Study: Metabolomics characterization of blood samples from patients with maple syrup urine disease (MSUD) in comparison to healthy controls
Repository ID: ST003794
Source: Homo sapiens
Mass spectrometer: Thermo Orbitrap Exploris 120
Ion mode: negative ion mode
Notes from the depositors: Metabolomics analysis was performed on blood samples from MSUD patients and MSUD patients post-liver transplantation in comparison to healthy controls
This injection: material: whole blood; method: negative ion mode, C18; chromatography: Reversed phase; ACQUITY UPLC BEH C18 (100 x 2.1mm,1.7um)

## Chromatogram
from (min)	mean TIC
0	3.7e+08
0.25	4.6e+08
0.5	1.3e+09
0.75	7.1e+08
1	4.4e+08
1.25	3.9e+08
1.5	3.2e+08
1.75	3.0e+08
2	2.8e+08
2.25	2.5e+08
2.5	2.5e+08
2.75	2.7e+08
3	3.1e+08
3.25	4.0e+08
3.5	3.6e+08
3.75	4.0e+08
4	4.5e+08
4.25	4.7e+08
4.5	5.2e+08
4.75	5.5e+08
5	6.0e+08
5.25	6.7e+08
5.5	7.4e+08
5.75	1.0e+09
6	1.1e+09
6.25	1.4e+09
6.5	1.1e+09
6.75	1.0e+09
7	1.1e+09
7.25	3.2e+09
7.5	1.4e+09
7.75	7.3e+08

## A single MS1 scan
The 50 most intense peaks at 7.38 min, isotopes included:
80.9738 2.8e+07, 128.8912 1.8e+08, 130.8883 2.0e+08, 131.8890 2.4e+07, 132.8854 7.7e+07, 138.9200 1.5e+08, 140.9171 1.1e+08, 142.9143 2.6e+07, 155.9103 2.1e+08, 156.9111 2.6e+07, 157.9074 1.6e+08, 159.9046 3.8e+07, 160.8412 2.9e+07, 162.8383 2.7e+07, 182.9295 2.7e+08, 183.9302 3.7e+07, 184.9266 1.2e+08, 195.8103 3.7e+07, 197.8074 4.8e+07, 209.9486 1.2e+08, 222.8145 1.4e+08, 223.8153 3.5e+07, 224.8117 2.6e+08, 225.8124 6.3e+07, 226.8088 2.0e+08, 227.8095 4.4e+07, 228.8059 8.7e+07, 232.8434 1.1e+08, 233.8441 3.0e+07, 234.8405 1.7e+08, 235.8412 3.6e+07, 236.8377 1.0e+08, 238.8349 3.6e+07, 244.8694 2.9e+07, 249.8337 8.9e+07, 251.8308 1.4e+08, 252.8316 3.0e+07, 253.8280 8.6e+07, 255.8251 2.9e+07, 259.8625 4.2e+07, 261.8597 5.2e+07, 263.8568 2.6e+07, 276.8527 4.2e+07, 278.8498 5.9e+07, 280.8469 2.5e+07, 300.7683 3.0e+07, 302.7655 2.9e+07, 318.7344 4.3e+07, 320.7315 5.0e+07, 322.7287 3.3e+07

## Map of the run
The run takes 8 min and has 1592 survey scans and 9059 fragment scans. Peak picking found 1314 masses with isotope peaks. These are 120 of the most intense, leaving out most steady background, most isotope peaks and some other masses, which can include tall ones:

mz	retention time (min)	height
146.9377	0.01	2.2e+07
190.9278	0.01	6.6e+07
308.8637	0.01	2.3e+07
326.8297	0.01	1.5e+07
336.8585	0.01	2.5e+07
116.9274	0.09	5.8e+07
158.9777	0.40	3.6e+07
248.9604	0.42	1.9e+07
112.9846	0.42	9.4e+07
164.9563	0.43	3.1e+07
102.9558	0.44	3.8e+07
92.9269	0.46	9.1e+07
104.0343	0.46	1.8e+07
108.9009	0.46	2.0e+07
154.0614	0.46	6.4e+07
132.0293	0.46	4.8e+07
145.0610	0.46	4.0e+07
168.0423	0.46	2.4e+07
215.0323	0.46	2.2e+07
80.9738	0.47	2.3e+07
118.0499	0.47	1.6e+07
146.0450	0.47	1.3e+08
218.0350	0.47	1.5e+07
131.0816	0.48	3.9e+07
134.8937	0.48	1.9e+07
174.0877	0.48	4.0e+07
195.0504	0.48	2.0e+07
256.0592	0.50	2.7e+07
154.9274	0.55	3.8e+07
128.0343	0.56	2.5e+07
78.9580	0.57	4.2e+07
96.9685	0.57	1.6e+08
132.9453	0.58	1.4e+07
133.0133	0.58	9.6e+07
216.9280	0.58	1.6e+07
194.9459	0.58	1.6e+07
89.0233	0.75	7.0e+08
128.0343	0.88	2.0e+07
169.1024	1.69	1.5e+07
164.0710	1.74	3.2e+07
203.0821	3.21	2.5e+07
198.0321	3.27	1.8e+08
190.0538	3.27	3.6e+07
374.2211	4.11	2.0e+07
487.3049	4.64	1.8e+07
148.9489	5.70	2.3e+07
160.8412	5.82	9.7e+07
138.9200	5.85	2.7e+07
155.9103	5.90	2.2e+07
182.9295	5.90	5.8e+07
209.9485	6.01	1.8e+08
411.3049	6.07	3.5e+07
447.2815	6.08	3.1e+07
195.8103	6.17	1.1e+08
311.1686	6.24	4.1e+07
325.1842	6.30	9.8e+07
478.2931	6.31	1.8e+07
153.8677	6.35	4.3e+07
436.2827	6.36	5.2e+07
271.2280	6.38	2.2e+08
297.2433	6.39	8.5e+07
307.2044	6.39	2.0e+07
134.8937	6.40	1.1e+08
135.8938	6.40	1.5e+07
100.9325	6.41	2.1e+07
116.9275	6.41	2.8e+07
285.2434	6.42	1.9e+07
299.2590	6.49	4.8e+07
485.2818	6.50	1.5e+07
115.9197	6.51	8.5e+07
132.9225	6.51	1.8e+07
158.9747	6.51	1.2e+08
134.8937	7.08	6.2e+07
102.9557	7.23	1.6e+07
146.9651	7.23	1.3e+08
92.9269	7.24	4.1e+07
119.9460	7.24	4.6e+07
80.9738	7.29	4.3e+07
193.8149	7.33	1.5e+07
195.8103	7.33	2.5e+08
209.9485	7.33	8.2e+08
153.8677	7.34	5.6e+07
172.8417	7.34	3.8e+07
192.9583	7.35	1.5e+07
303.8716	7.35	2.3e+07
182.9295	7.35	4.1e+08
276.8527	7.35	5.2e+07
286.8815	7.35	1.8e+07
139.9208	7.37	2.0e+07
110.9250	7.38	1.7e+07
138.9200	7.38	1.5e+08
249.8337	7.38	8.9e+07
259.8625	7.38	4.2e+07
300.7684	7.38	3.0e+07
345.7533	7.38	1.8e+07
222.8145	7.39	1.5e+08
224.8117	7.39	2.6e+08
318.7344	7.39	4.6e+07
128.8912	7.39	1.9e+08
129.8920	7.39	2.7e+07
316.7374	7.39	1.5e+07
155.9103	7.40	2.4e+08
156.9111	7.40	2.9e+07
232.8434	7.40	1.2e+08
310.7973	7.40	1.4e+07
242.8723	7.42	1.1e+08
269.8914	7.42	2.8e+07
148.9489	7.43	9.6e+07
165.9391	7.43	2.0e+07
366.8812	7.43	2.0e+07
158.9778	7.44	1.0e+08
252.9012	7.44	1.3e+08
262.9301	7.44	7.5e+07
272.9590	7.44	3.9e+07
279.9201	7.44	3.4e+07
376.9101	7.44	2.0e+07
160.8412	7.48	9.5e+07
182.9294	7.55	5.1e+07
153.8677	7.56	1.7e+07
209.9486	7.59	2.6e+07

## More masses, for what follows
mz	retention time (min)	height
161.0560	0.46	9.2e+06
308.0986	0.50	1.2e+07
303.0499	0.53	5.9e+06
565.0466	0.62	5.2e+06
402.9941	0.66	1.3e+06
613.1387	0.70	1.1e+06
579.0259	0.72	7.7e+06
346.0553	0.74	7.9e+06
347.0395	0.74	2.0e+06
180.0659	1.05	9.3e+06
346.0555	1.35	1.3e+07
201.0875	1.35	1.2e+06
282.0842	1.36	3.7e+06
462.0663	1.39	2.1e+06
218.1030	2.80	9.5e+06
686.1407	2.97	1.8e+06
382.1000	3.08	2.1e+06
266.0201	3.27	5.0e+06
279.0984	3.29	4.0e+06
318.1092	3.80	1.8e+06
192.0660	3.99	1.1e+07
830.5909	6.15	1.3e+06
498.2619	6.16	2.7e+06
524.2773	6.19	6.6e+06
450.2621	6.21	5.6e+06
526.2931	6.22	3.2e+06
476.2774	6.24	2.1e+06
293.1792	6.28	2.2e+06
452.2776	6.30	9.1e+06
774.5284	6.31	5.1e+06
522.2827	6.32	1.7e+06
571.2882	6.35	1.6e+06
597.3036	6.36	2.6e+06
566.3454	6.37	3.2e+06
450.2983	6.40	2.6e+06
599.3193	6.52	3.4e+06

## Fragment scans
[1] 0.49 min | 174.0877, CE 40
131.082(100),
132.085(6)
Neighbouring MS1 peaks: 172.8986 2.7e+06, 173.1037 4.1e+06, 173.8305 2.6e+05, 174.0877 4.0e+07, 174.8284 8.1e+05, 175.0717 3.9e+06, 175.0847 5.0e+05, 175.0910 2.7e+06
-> [M-H]- of C6H13N3O3, probably Citrulline, NC(=O)NCCCC(N)C(=O)O. Class: Carboxylic acids and derivatives.
Chance of each structure for C6H13N3O3 [M-H]-: 0.75 Citrulline, NC(=O)NCCCC(N)C(=O)O | 0.25 not listed
Peak assignments: m/z 131.082 C5H11N2O2- (loss of HNCO)

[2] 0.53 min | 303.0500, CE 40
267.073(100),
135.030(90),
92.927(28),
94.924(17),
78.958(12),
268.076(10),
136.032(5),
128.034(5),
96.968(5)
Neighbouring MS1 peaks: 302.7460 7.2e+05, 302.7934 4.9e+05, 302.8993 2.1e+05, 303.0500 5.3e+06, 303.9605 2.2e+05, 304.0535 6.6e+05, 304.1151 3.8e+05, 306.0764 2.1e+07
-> Tentatively Inosine, O=c1nc[nH]c2c1ncn2C1OC(CO)C(O)C1O (C10H12N4O5, [M+Cl]-).

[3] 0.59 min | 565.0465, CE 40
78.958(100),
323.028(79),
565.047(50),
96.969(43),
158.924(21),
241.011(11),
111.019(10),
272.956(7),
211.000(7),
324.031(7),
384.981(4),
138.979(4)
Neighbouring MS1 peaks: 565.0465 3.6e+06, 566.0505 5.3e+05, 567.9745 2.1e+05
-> [M-H]- of Uridine diphosphate glucose (C15H24N2O17P2); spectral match. c1cc(O)nc(=O)n1C1OC(COP(=O)(O)OP(=O)(O)OC2OC(CO)C(O)C(O)C2O)C(O)C1O Stereochemistry is not determined. (Nucleosides, nucleotides, and analogues / Pyrimidine nucleotides).
Peak assignments: m/z 78.958 O3P- | m/z 96.969 H2O4P- | m/z 111.019 C4H3N2O2- | m/z 138.979 C2H4O5P- | m/z 211.000 C5H8O7P- | m/z 323.028 C7H17O10P2- | m/z 384.981 C9H11N2O11P2- (loss of C6H12O6) | m/z 565.047 C15H23N2O17P2- (precursor)

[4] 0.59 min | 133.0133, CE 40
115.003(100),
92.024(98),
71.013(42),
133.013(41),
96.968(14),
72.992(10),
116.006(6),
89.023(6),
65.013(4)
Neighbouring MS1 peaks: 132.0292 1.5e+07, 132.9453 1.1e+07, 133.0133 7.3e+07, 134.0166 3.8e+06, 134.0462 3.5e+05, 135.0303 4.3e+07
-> [M-H]- of C4H6O5; a weak lead is Malic acid, O=C(O)CC(O)C(=O)O or something close to it.
Chance of each structure for C4H6O5 [M-H]-: 0.23 Malic acid, O=C(O)CC(O)C(=O)O | 0.07 2,4,4-trihydroxybut-3-enoic acid, O=C(O)C(O)C=C(O)O | 0.04 2,3-dihydroxy-4-oxobutanoic acid, O=CC(O)C(O)C(=O)O | 0.66 not listed
Peak assignments: m/z 71.013 C3H3O2- (loss of CH2O3) | m/z 72.992 C2HO3- (loss of C2H4O2) | m/z 89.023 C3H5O3- (loss of CO2) | m/z 115.003 C4H3O4- (loss of H2O) | m/z 133.013 C4H5O5- (precursor)

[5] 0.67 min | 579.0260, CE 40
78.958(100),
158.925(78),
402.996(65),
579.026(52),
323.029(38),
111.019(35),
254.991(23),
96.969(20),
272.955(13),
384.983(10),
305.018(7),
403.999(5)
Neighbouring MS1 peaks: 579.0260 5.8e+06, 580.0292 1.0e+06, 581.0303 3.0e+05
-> Neutral formula C15H22N2O18P2 ([M-H]-); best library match Uridine 5'-diphosphoglucuronic acid, SMILES O=C(O)C1OC(OP(=O)(O)OP(=O)(O)OCC2OC(n3ccc(=O)[nH]c3=O)C(O)C2O)C(O)C(O)C1O. A positional isomer or stereoisomer could give the same spectrum. Compound class: Nucleosides, nucleotides, and analogues > Pyrimidine nucleotides.
Peak assignments: m/z 78.958 O3P- | m/z 96.969 H2O4P- | m/z 111.019 C4H3N2O2- | m/z 305.018 C7H15O9P2- | m/z 323.029 C7H17O10P2- | m/z 402.996 C14H13O10P2- | m/z 579.026 C15H21N2O18P2- (precursor)

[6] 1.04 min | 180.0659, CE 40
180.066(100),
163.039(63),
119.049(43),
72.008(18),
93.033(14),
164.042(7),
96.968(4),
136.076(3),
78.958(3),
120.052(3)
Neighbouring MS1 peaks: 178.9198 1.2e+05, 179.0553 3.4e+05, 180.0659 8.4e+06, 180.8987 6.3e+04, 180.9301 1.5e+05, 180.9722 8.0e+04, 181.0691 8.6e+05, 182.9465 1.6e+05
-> Level 2: Tyrosine | C9H11NO3 | [M-H]- | NC(Cc1ccc(O)cc1)C(=O)O. Compound class: Organic acids and derivatives > Carboxylic acids and derivatives.
Peak assignments: m/z 72.008 C2H2NO2- (loss of C7H8O) | m/z 93.033 C6H5O- (piece *c1ccc(O)cc1) | m/z 119.049 C8H7O- (loss of CH3NO2) | m/z 136.076 C8H10NO- (loss of CO2) | m/z 163.039 C9H7O3- (loss of NH3) | m/z 180.066 C9H10NO3- (precursor)

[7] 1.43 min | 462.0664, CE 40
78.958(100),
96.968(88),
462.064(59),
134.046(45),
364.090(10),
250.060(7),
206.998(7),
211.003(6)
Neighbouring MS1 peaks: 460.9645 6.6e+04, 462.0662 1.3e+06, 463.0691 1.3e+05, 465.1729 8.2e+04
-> C14H18N5O11P, seen as [M-H]-; assigned to N(6)-(1,2-dicarboxyethyl)-AMP, O=C(O)CC(Nc1ncnc2c1ncn2C1OC(COP(=O)(O)O)C(O)C1O)C(=O)O. Class: Purine nucleotides.
Chance of each structure for C14H18N5O11P [M-H]-: 0.92 N(6)-(1,2-dicarboxyethyl)-AMP, O=C(O)CC(Nc1ncnc2c1ncn2C1OC(COP(=O)(O)O)C(O)C1O)C(=O)O | 0.08 not listed
Peak assignments: m/z 78.958 O3P- metaphosphate | m/z 96.968 H2O4P- dihydrogen phosphate | m/z 134.046 C5H4N5- deprotonated adenine | m/z 250.060 C14H8N3O2- | m/z 462.064 C14H17N5O11P- (precursor)

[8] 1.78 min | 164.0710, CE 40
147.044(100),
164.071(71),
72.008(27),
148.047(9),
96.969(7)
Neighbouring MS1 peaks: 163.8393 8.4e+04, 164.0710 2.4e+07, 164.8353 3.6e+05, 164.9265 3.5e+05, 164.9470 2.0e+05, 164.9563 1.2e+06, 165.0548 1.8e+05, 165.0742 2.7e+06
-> C9H11NO2, seen as [M-H]-. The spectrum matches Phenylalanine, NC(Cc1ccccc1)C(=O)O (MSI level 2). (Organic acids and derivatives > Carboxylic acids and derivatives).
Peak assignments: m/z 72.008 C2H2NO2- (loss of C7H8) | m/z 147.044 C9H7O2- (loss of NH3) | m/z 164.071 C9H10NO2- (precursor)

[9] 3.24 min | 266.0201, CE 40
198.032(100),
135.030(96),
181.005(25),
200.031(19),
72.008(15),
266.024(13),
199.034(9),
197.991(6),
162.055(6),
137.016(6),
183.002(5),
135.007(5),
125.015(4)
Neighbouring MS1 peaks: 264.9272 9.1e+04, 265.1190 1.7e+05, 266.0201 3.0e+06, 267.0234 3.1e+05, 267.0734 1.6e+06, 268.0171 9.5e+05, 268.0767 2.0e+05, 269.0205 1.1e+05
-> Tentatively 2-Chloro-phenylalanine, NC(Cc1ccccc1Cl)C(=O)O (C9H10ClNO2, [M-H+HCOONa]-). Class: Carboxylic acids and derivatives. Another ion of the same compound would help confirm this.
Peak assignments: m/z 72.008 C2H2NO2- (loss of C8H8ClNaO2) | m/z 125.015 C7H6Cl- (loss of C3H4NNaO4) | m/z 137.016 C8H6Cl- (loss of C2H4NNaO4) | m/z 162.055 C9H8NO2- (loss of CH2ClNaO2) | m/z 181.005 C9H6ClO2- (loss of CH4NNaO2) | m/z 198.032 C9H9ClNO2- (loss of CHNaO2) | m/z 200.031 C9H7NNaO3- (loss of CH3ClO)

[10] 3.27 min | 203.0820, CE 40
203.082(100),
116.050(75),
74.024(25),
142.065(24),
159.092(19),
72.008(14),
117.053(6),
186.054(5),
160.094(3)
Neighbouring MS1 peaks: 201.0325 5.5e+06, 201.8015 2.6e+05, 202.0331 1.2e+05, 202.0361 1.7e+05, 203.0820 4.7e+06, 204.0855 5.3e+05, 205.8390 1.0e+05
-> [M-H]- of Tryptophan (C11H12N2O2); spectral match. NC(Cc1c[nH]c2ccccc12)C(=O)O. Compound class: Organoheterocyclic compounds / Indoles and derivatives.
Peak assignments: m/z 72.008 C2H2NO2- (loss of C9H9N) | m/z 74.024 C2H4NO2- glycinate | m/z 116.050 C8H6N- (piece *c1c[nH]c2ccccc12) | m/z 142.065 C10H8N- (loss of CH3NO2) | m/z 159.092 C10H11N2- (loss of CO2) | m/z 186.054 C11H8NO2- (loss of NH3) | m/z 203.082 C11H11N2O2- (precursor)

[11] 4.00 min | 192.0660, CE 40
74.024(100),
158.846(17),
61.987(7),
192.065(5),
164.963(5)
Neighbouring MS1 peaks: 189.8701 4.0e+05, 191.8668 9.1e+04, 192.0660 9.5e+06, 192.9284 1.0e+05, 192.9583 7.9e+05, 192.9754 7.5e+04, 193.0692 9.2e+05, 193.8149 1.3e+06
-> C10H11NO3, seen as [M-H]-; assigned to Phenylacetylglycine, O=C(O)CNC(=O)Cc1ccccc1. Class: Carboxylic acids and derivatives.
Chance of each structure for C10H11NO3 [M-H]-: 0.98 Phenylacetylglycine, O=C(O)CNC(=O)Cc1ccccc1 | 0.02 not listed
Peak assignments: m/z 74.024 C2H4NO2- glycinate | m/z 192.065 C10H10NO3- (precursor)

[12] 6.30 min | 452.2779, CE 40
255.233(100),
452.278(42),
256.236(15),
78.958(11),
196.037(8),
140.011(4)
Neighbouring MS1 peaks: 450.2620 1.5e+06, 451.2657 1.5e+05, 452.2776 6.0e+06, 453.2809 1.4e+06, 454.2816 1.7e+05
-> Lipid: LPE 16:0 (C21H44NO7P, [M-H]-).
Peak assignments: m/z 78.958 O3P- | m/z 140.011 C2H7NO4P- | m/z 196.037 C5H11NO5P- | m/z 452.278 C21H43NO7P- (precursor)

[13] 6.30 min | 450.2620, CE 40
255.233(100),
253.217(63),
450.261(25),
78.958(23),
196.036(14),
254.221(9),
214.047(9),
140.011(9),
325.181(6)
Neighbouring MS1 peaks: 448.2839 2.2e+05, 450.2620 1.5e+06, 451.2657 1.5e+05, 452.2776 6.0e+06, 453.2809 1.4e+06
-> [M-H]- of LPE 16:1, C21H42NO7P (rule-based lipid annotation).
Peak assignments: m/z 78.958 O3P- | m/z 140.011 C2H7NO4P- | m/z 196.036 C5H11NO5P- | m/z 214.047 C5H13NO6P- | m/z 450.261 C21H41NO7P- (precursor)

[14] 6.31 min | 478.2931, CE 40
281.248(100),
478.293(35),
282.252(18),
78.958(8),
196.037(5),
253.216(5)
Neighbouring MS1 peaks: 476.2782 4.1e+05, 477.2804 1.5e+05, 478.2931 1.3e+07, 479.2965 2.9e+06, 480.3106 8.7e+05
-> Level 3: LPE 18:1 | C23H46NO7P | [M-H]-.
Peak assignments: m/z 78.958 O3P- | m/z 196.037 C5H11NO5P- | m/z 253.216 C16H29O2- | m/z 478.293 C23H45NO7P- (precursor)

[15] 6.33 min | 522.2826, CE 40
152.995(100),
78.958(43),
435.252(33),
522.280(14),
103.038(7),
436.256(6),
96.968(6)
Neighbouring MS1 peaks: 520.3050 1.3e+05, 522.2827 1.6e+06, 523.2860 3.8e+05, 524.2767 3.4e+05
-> [M-H]- of LPS 18:1, C24H46NO9P; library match, given at the level the spectrum supports. The chain is known only by its carbons and double bonds. Class: lysophosphatidylserine.
Peak assignments: m/z 78.958 O3P- | m/z 152.995 C3H6O5P- | m/z 522.280 C24H45NO9P- (precursor)

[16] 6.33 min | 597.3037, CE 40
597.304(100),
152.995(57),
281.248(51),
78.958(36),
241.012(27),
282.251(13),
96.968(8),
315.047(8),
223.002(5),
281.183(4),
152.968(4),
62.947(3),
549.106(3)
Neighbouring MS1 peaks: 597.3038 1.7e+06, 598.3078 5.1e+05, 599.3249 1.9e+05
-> Lipid: LPI 18:1 (C27H51O12P, [M-H]-).
Peak assignments: m/z 78.958 O3P- | m/z 152.995 C3H6O5P- | m/z 315.047 C9H16O10P- | m/z 597.304 C27H50O12P- (precursor)

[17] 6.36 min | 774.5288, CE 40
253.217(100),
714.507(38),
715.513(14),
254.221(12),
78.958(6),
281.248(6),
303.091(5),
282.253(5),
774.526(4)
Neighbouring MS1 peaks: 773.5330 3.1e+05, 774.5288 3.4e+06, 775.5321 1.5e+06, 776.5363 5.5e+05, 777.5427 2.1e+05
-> The fragments point to phosphatidylcholine: PC 16:1_16:1, C40H76NO8P, [M+HCOO]-.
Peak assignments: m/z 78.958 O3P- | m/z 774.526 C41H77NO10P- (precursor)

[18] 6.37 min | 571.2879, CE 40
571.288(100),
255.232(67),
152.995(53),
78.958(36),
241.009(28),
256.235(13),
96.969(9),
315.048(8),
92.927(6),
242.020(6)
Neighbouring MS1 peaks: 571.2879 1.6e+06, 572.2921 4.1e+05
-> Level 3: LPI 16:0 | C25H49O12P | [M-H]-.
Peak assignments: m/z 78.958 O3P- | m/z 96.969 H2O4P- | m/z 152.995 C3H6O5P- | m/z 241.009 C6H10O8P- | m/z 255.232 C16H31O2- | m/z 571.288 C25H48O12P- (precursor)

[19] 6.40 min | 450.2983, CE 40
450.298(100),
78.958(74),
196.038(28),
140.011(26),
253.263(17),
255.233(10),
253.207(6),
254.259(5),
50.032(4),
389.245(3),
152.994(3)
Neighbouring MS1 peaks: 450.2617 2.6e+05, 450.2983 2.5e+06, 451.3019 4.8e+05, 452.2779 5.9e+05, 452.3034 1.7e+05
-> A weak lead: LPE O-17:1, C22H46NO6P, [M-H]-.
Peak assignments: m/z 78.958 O3P- | m/z 140.011 C2H7NO4P- | m/z 152.994 C3H6O5P- | m/z 450.298 C22H45NO6P- (precursor)

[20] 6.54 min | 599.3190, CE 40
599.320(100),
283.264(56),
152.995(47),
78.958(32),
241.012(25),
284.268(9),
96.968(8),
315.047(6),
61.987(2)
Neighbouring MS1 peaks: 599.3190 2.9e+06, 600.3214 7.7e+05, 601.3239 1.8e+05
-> Lipid: LPI 18:0 (C27H53O12P, [M-H]-).
Peak assignments: m/z 78.958 O3P- | m/z 96.968 H2O4P- | m/z 152.995 C3H6O5P- | m/z 315.047 C9H16O10P- | m/z 599.320 C27H52O12P- (precursor)

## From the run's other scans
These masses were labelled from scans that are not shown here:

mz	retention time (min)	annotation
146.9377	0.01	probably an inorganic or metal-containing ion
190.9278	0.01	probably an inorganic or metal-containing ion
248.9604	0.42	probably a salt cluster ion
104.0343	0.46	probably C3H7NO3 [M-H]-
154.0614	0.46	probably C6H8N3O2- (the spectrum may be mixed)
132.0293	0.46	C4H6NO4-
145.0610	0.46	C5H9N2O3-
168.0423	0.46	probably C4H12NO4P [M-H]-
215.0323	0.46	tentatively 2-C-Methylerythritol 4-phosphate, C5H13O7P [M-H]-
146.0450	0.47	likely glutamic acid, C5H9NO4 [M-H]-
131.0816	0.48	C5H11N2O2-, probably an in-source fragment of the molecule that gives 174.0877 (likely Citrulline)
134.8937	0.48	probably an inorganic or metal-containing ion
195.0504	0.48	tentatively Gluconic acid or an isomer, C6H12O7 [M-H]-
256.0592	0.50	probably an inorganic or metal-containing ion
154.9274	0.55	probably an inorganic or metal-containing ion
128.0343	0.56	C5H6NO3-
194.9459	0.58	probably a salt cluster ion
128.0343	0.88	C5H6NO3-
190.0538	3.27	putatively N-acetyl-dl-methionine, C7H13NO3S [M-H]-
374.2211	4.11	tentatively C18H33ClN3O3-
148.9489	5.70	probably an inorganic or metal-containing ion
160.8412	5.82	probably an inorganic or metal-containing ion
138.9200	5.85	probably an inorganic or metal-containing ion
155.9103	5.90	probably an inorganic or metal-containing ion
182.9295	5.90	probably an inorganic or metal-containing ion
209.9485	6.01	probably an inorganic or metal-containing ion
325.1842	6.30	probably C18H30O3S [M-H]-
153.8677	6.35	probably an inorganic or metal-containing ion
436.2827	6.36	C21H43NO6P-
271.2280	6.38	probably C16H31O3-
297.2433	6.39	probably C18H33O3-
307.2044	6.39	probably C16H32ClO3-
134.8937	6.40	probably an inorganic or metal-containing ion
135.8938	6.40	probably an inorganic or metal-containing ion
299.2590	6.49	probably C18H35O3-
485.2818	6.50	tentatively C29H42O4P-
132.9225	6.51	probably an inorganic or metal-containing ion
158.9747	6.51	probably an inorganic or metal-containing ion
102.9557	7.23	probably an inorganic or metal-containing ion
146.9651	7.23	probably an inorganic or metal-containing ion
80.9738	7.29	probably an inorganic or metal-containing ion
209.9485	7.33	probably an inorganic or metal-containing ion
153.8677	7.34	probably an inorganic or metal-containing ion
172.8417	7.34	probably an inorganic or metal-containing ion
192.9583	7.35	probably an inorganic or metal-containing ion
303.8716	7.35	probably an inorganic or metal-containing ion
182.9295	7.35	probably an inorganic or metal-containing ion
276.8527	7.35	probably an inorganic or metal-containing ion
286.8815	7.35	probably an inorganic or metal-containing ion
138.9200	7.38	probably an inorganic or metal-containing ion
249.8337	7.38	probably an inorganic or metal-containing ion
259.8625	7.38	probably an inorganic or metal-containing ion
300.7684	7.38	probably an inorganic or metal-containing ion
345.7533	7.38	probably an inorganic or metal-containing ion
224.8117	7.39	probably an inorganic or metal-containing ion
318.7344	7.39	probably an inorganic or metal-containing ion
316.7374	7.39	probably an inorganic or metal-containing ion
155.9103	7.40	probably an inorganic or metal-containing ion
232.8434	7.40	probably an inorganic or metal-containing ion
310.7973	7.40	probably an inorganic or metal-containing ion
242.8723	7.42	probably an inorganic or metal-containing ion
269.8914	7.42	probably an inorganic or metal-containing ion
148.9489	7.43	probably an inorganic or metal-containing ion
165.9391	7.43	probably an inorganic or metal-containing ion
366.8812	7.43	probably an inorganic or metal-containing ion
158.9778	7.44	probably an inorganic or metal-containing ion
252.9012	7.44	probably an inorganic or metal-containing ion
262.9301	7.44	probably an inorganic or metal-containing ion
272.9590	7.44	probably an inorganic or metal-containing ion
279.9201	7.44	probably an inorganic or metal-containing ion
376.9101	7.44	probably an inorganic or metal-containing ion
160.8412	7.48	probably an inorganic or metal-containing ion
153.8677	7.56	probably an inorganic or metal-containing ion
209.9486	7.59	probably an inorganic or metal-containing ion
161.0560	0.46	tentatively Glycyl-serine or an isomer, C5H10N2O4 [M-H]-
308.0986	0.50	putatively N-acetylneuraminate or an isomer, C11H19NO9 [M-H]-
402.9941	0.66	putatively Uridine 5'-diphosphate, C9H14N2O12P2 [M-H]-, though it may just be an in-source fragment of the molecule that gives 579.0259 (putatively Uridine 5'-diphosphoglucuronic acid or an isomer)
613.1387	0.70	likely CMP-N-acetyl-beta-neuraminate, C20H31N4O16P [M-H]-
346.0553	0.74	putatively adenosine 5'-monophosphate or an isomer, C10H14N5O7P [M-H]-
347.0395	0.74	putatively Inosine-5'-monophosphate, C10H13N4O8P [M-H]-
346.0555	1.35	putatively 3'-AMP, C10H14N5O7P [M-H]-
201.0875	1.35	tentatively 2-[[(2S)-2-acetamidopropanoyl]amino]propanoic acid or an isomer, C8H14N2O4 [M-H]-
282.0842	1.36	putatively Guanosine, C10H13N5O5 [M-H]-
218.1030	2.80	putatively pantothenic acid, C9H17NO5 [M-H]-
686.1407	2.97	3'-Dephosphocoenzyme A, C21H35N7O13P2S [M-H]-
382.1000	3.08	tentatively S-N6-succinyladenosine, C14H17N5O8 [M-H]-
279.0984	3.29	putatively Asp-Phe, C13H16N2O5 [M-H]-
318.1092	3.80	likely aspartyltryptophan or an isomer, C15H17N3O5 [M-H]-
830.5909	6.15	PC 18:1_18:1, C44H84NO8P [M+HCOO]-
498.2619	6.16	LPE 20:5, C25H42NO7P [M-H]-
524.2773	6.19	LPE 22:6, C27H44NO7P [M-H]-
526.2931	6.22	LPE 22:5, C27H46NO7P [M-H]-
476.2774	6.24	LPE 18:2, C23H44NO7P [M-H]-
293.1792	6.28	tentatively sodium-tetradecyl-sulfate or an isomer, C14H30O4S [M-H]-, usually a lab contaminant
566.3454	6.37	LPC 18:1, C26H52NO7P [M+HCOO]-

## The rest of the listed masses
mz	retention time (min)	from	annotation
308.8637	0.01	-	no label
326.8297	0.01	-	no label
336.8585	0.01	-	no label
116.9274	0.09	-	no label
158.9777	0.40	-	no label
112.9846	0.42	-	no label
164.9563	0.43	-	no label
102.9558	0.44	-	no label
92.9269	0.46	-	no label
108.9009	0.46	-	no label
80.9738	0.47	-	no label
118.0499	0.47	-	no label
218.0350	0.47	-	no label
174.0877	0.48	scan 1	likely Citrulline, C6H13N3O3 [M-H]-
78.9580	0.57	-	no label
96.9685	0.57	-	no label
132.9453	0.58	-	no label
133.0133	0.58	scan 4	tentatively Malic acid or an isomer, C4H6O5 [M-H]-
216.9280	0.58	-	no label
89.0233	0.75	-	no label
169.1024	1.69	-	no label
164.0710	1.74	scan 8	putatively Phenylalanine, C9H11NO2 [M-H]-
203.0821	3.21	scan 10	putatively Tryptophan, C11H12N2O2 [M-H]-
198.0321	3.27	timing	probably [M-H]- of the molecule that gives 266.0201 (tentatively 2-Chloro-phenylalanine), often an added standard
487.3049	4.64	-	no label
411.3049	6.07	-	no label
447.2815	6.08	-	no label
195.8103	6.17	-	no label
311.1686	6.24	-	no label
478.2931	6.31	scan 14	LPE 18:1, C23H46NO7P [M-H]-
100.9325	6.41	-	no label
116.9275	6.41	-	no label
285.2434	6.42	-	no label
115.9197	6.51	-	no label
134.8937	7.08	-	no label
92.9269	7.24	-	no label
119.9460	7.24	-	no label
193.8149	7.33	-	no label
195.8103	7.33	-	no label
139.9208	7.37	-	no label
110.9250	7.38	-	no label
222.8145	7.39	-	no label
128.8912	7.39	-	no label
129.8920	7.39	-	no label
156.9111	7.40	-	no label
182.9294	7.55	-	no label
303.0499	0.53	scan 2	tentatively Inosine, C10H12N4O5 [M+Cl]-
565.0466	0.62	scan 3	putatively Uridine diphosphate glucose or an isomer, C15H24N2O17P2 [M-H]-
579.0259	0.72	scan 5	putatively Uridine 5'-diphosphoglucuronic acid or an isomer, C15H22N2O18P2 [M-H]-
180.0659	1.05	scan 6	putatively Tyrosine, C9H11NO3 [M-H]-
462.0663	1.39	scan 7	N(6)-(1,2-dicarboxyethyl)-AMP, C14H18N5O11P [M-H]-
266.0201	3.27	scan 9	tentatively 2-Chloro-phenylalanine, C9H10ClNO2 [M-H+HCOONa]-, often an added standard
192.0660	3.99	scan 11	Phenylacetylglycine, C10H11NO3 [M-H]-
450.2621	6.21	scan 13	LPE 16:1, C21H42NO7P [M-H]-
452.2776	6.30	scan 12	LPE 16:0, C21H44NO7P [M-H]-
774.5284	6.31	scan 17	PC 16:1_16:1, C40H76NO8P [M+HCOO]-
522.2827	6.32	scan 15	putatively LPS 18:1, C24H46NO9P [M-H]-
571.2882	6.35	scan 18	LPI 16:0, C25H49O12P [M-H]-
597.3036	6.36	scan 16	LPI 18:1, C27H51O12P [M-H]-
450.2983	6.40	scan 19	tentatively LPE O-17:1, C22H46NO6P [M-H]-
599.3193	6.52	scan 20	LPI 18:0, C27H53O12P [M-H]-

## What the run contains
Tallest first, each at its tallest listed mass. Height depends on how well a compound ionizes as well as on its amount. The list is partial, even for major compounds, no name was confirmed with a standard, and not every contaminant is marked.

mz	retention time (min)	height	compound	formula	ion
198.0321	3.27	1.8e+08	tentatively 2-Chloro-phenylalanine, often an added standard	C9H10ClNO2	probably [M-H]-
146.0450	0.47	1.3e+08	likely glutamic acid	C5H9NO4	[M-H]-
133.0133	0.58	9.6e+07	tentatively Malic acid or an isomer	C4H6O5	[M-H]-
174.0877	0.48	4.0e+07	likely Citrulline	C6H13N3O3	[M-H]-
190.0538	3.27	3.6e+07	putatively N-acetyl-dl-methionine	C7H13NO3S	[M-H]-
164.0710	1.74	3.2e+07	putatively Phenylalanine	C9H11NO2	[M-H]-
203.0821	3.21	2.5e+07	putatively Tryptophan	C11H12N2O2	[M-H]-
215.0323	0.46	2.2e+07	tentatively 2-C-Methylerythritol 4-phosphate	C5H13O7P	[M-H]-
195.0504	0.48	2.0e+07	tentatively Gluconic acid or an isomer	C6H12O7	[M-H]-
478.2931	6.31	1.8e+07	LPE 18:1	C23H46NO7P	[M-H]-
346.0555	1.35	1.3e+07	putatively 3'-AMP	C10H14N5O7P	[M-H]-
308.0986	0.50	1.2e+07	putatively N-acetylneuraminate or an isomer	C11H19NO9	[M-H]-
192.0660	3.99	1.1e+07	Phenylacetylglycine	C10H11NO3	[M-H]-
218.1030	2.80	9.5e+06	putatively pantothenic acid	C9H17NO5	[M-H]-
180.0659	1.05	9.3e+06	putatively Tyrosine	C9H11NO3	[M-H]-
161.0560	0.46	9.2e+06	tentatively Glycyl-serine or an isomer	C5H10N2O4	[M-H]-
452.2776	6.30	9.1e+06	LPE 16:0	C21H44NO7P	[M-H]-
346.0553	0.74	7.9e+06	putatively adenosine 5'-monophosphate or an isomer	C10H14N5O7P	[M-H]-
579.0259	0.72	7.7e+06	putatively Uridine 5'-diphosphoglucuronic acid or an isomer	C15H22N2O18P2	[M-H]-
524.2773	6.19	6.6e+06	LPE 22:6	C27H44NO7P	[M-H]-
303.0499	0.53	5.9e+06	tentatively Inosine	C10H12N4O5	[M+Cl]-
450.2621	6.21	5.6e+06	LPE 16:1	C21H42NO7P	[M-H]-
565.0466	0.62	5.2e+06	putatively Uridine diphosphate glucose or an isomer	C15H24N2O17P2	[M-H]-
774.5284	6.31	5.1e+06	PC 16:1_16:1	C40H76NO8P	[M+HCOO]-
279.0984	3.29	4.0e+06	putatively Asp-Phe	C13H16N2O5	[M-H]-
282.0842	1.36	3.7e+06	putatively Guanosine	C10H13N5O5	[M-H]-
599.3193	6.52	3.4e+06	LPI 18:0	C27H53O12P	[M-H]-
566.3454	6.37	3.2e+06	LPC 18:1	C26H52NO7P	[M+HCOO]-
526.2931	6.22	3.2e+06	LPE 22:5	C27H46NO7P	[M-H]-
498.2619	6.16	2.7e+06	LPE 20:5	C25H42NO7P	[M-H]-
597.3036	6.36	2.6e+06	LPI 18:1	C27H51O12P	[M-H]-
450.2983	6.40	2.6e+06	tentatively LPE O-17:1	C22H46NO6P	[M-H]-
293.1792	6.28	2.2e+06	tentatively sodium-tetradecyl-sulfate or an isomer, usually a lab contaminant	C14H30O4S	[M-H]-
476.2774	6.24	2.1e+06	LPE 18:2	C23H44NO7P	[M-H]-
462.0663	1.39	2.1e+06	N(6)-(1,2-dicarboxyethyl)-AMP	C14H18N5O11P	[M-H]-
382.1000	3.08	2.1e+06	tentatively S-N6-succinyladenosine	C14H17N5O8	[M-H]-
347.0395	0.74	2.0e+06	putatively Inosine-5'-monophosphate	C10H13N4O8P	[M-H]-
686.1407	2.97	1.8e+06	3'-Dephosphocoenzyme A	C21H35N7O13P2S	[M-H]-
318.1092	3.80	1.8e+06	likely aspartyltryptophan or an isomer	C15H17N3O5	[M-H]-
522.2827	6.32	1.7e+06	putatively LPS 18:1	C24H46NO9P	[M-H]-
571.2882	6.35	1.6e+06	LPI 16:0	C25H49O12P	[M-H]-
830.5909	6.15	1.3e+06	PC 18:1_18:1	C44H84NO8P	[M+HCOO]-
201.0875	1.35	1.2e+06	tentatively 2-[[(2S)-2-acetamidopropanoyl]amino]propanoic acid or an isomer	C8H14N2O4	[M-H]-
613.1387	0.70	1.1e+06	likely CMP-N-acetyl-beta-neuraminate	C20H31N4O16P	[M-H]-